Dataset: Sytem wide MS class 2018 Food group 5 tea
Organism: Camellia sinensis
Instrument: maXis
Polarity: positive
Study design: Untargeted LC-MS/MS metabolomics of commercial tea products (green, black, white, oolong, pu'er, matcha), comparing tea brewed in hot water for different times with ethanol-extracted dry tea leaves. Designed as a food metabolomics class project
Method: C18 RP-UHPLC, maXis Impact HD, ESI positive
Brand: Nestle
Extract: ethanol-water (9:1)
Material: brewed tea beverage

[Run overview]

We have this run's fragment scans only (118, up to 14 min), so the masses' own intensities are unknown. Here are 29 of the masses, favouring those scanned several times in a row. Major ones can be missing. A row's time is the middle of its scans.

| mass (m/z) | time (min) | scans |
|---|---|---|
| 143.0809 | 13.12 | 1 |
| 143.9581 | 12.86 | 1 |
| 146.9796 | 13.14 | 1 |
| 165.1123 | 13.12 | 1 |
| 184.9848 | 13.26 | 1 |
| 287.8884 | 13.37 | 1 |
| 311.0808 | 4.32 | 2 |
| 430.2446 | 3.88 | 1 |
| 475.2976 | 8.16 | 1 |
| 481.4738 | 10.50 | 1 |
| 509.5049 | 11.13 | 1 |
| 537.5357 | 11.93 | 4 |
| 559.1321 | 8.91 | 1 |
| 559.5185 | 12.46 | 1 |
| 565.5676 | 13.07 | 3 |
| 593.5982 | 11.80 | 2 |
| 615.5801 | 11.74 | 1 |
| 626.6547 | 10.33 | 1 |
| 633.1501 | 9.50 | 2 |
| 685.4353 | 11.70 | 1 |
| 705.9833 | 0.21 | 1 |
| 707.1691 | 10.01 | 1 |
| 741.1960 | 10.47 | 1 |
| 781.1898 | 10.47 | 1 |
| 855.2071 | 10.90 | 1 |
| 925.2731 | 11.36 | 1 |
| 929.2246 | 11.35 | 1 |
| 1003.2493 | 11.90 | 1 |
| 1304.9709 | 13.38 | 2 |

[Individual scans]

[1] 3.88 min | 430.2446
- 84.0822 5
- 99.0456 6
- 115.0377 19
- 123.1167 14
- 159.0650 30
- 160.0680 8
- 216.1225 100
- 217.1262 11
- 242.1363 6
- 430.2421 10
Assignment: Likely COC(=O)CCC(=O)OCCN1C(C)(C)CC(OC(=O)CCC(=O)OC)CC1(C)C (C21H35NO8, [M+H]+). Estimated probability 0.78. Likely class: Carboxylic acids and derivatives.
Ranked candidates for C21H35NO8 [M+H]+:
  78% COC(=O)CCC(=O)OCCN1C(C)(C)CC(OC(=O)CCC(=O)OC)CC1(C)C
  22% something else
Assigned peaks:
  115.0377 = C5H7O3+ (piece *C(=O)CCC(=O)OC)
  123.1167 = C9H15+
  159.0650 = C7H11O4+ (piece *CCOC(=O)CCC(=O)OC)
  216.1225 = C10H18NO4+
  430.2421 = precursor

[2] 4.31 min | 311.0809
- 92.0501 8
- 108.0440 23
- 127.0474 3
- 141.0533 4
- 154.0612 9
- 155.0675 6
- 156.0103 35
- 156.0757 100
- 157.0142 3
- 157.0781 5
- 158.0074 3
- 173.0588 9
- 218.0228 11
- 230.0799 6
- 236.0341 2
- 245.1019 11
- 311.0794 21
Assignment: Likely Sulfadimethoxine, COc1cc(NS(=O)(=O)c2ccc(N)cc2)nc(OC)n1 (C12H14N4O4S, [M+H]+). Estimated probability 0.79.
Ranked candidates for C12H14N4O4S [M+H]+:
  79% Sulfadimethoxine, COc1cc(NS(=O)(=O)c2ccc(N)cc2)nc(OC)n1
  9% sulphamoprine, COc1cc(OC)nc(NS(=O)(=O)c2ccc(N)cc2)n1
  5% Sulfadoxine, COc1ncnc(NS(=O)(=O)c2ccc(N)cc2)c1OC
  7% something else
Assigned peaks:
  92.0501 = C6H6N+ (piece *c1ccc(N)cc1)
  108.0440 = C6H6NO+
  154.0612 = C6H8N3O2+ (piece *Nc1cc(OC)nc(OC)n1)
  156.0103 = C6H6NO2S+ (piece *S(=O)(=O)c1ccc(N)cc1)
  156.0757 = C6H10N3O2+ (piece *Nc1cc(OC)nc(OC)n1)
  218.0228 = C6H8N3O4S+ (piece *S(=O)(=O)Nc1cc(OC)nc(OC)n1)
  245.1019 = C12H13N4O2+ (loss of H2O2S)
  311.0794 = precursor

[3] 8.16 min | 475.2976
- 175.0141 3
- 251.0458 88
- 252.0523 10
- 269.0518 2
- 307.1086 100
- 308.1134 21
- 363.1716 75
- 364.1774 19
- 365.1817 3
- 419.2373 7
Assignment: C28H44O4P+; most likely C28H43O4P as [M+H]+. No structure assigned. Estimated probability 0.90. Likely class: Organic phosphoric acids and derivatives.
Assigned peaks:
  251.0458 = C12H12O4P+
  307.1086 = C16H20O4P+
  363.1716 = C20H28O4P+

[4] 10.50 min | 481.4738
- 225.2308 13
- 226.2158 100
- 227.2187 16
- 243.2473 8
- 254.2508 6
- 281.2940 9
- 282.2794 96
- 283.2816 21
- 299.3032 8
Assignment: C30H61N2O2+; most likely C30H60N2O2 as [M+H]+. No structure assigned. Estimated probability 0.97.
Ranked candidates for C30H60N2O2 [M+H]+:
  18% CCCCCCCCCCCCCCCC(=O)NCCNC(=O)CCCCCCCCCCC (in silico)
  82% something else
Assigned peaks:
  225.2308 = C14H29N2+
  226.2158 = C14H28NO+
  281.2940 = C18H37N2+
  282.2794 = C18H36NO+
  299.3032 = C18H39N2O+

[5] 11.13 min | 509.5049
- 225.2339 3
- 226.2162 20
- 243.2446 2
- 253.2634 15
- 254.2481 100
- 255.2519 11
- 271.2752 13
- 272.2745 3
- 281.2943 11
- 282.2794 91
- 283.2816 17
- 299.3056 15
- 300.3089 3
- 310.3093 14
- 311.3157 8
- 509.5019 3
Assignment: Tentatively N-[2-(tetradecanoylamino)ethyl]hexadecanamide, CCCCCCCCCCCCCCCC(=O)NCCNC(=O)CCCCCCCCCCCCC or a related isomer (C32H64N2O2, [M+H]+). Estimated probability 0.50. Likely class: Fatty Acyls.
Assigned peaks:
  226.2162 = C14H28NO+
  253.2634 = C16H33N2+
  254.2481 = C16H32NO+
  271.2752 = C16H35N2O+
  281.2943 = C18H37N2+
  282.2794 = C18H36NO+
  299.3056 = C18H39N2O+
  310.3093 = C20H40NO+
  509.5019 = precursor

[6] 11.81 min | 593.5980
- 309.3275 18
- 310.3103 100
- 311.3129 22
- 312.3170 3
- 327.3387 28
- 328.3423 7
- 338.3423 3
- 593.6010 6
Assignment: [M+H]+ of C38H76N2O2; probably CCCCCCCCCCCCCCCCCC(=O)NCCNC(=O)CCCCCCCCCCCCCCCCC or a near isomer. Estimated probability 0.75. Likely class: Fatty Acyls.
Assigned peaks:
  309.3275 = C20H41N2+
  310.3103 = C20H40NO+
  327.3387 = C20H43N2O+
  593.6010 = precursor

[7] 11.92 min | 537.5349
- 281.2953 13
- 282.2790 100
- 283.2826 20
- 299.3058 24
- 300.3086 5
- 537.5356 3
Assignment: Tentatively N-[2-(hexadecanoylamino)ethyl]hexadecanamide, CCCCCCCCCCCCCCCC(=O)NCCNC(=O)CCCCCCCCCCCCCCC or a related isomer (C34H68N2O2, [M+H]+). Estimated probability 0.68.
Assigned peaks:
  281.2953 = C18H37N2+
  282.2790 = C18H36NO+
  299.3058 = C18H39N2O+
  537.5356 = precursor

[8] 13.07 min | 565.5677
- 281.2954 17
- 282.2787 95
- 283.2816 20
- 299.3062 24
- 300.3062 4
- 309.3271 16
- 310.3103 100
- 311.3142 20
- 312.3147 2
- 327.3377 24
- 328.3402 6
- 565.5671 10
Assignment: [M+H]+ of C36H72N2O2; probably N-[2-(hexadecanoylamino)ethyl]octadecanamide, CCCCCCCCCCCCCCCCCC(=O)NCCNC(=O)CCCCCCCCCCCCCCC or a near isomer. Estimated probability 0.73.
Assigned peaks:
  281.2954 = C18H37N2+
  282.2787 = C18H36NO+
  299.3062 = C18H39N2O+
  309.3271 = C20H41N2+
  310.3103 = C20H40NO+
  327.3377 = C20H43N2O+
  565.5671 = precursor

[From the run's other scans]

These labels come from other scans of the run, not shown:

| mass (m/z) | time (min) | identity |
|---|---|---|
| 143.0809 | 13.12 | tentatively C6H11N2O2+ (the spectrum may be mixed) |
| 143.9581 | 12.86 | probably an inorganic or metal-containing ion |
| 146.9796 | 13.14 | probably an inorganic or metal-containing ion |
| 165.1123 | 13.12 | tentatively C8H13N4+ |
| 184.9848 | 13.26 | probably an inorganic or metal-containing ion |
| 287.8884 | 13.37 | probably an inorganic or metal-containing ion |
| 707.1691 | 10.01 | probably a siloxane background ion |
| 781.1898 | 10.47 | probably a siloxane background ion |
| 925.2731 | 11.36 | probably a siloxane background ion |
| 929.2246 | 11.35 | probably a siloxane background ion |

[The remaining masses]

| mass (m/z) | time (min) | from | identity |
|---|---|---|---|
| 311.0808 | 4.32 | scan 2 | likely Sulfadimethoxine, C12H14N4O4S [M+H]+, often an added standard |
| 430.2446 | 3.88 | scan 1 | likely COC(=O)CCC(=O)OCCN1C(C)(C)CC(OC(=O)CCC(=O)OC)CC1(C)C, C21H35NO8 [M+H]+, usually a lab contaminant |
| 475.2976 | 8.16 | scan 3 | probably C28H43O4P [M+H]+ |
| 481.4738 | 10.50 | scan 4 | probably C30H60N2O2 [M+H]+ |
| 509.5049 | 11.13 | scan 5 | tentatively N-[2-(tetradecanoylamino)ethyl]hexadecanamide or an isomer, C32H64N2O2 [M+H]+, usually a lab contaminant |
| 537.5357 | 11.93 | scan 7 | tentatively N-[2-(hexadecanoylamino)ethyl]hexadecanamide or an isomer, C34H68N2O2 [M+H]+, usually a lab contaminant |
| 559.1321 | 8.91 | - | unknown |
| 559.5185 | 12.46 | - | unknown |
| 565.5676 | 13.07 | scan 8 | likely N-[2-(hexadecanoylamino)ethyl]octadecanamide or an isomer, C36H72N2O2 [M+H]+, usually a lab contaminant |
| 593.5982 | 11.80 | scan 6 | likely CCCCCCCCCCCCCCCCCC(=O)NCCNC(=O)CCCCCCCCCCCCCCCCC or an isomer, C38H76N2O2 [M+H]+, usually a lab contaminant |
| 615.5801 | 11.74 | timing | probably [M+Na]+ of the molecule that gives 593.5982 (C38H76N2O2), usually a lab contaminant |
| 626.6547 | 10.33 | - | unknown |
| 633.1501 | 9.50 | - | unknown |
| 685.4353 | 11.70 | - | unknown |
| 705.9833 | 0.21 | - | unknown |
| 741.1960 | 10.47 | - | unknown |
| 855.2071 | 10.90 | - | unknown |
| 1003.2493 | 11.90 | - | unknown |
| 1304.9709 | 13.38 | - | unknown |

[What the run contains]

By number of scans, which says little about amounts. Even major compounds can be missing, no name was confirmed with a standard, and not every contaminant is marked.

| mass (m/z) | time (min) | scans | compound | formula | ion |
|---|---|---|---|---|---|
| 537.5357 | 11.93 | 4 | tentatively N-[2-(hexadecanoylamino)ethyl]hexadecanamide or an isomer, usually a lab contaminant | C34H68N2O2 | [M+H]+ |
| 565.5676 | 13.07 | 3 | likely N-[2-(hexadecanoylamino)ethyl]octadecanamide or an isomer, usually a lab contaminant | C36H72N2O2 | [M+H]+ |
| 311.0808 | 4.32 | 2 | likely Sulfadimethoxine, often an added standard | C12H14N4O4S | [M+H]+ |
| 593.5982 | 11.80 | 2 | likely CCCCCCCCCCCCCCCCCC(=O)NCCNC(=O)CCCCCCCCCCCCCCCCC or an isomer, usually a lab contaminant | C38H76N2O2 | [M+H]+ |
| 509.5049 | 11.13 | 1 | tentatively N-[2-(tetradecanoylamino)ethyl]hexadecanamide or an isomer, usually a lab contaminant | C32H64N2O2 | [M+H]+ |
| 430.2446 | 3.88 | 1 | likely COC(=O)CCC(=O)OCCN1C(C)(C)CC(OC(=O)CCC(=O)OC)CC1(C)C, usually a lab contaminant | C21H35NO8 | [M+H]+ |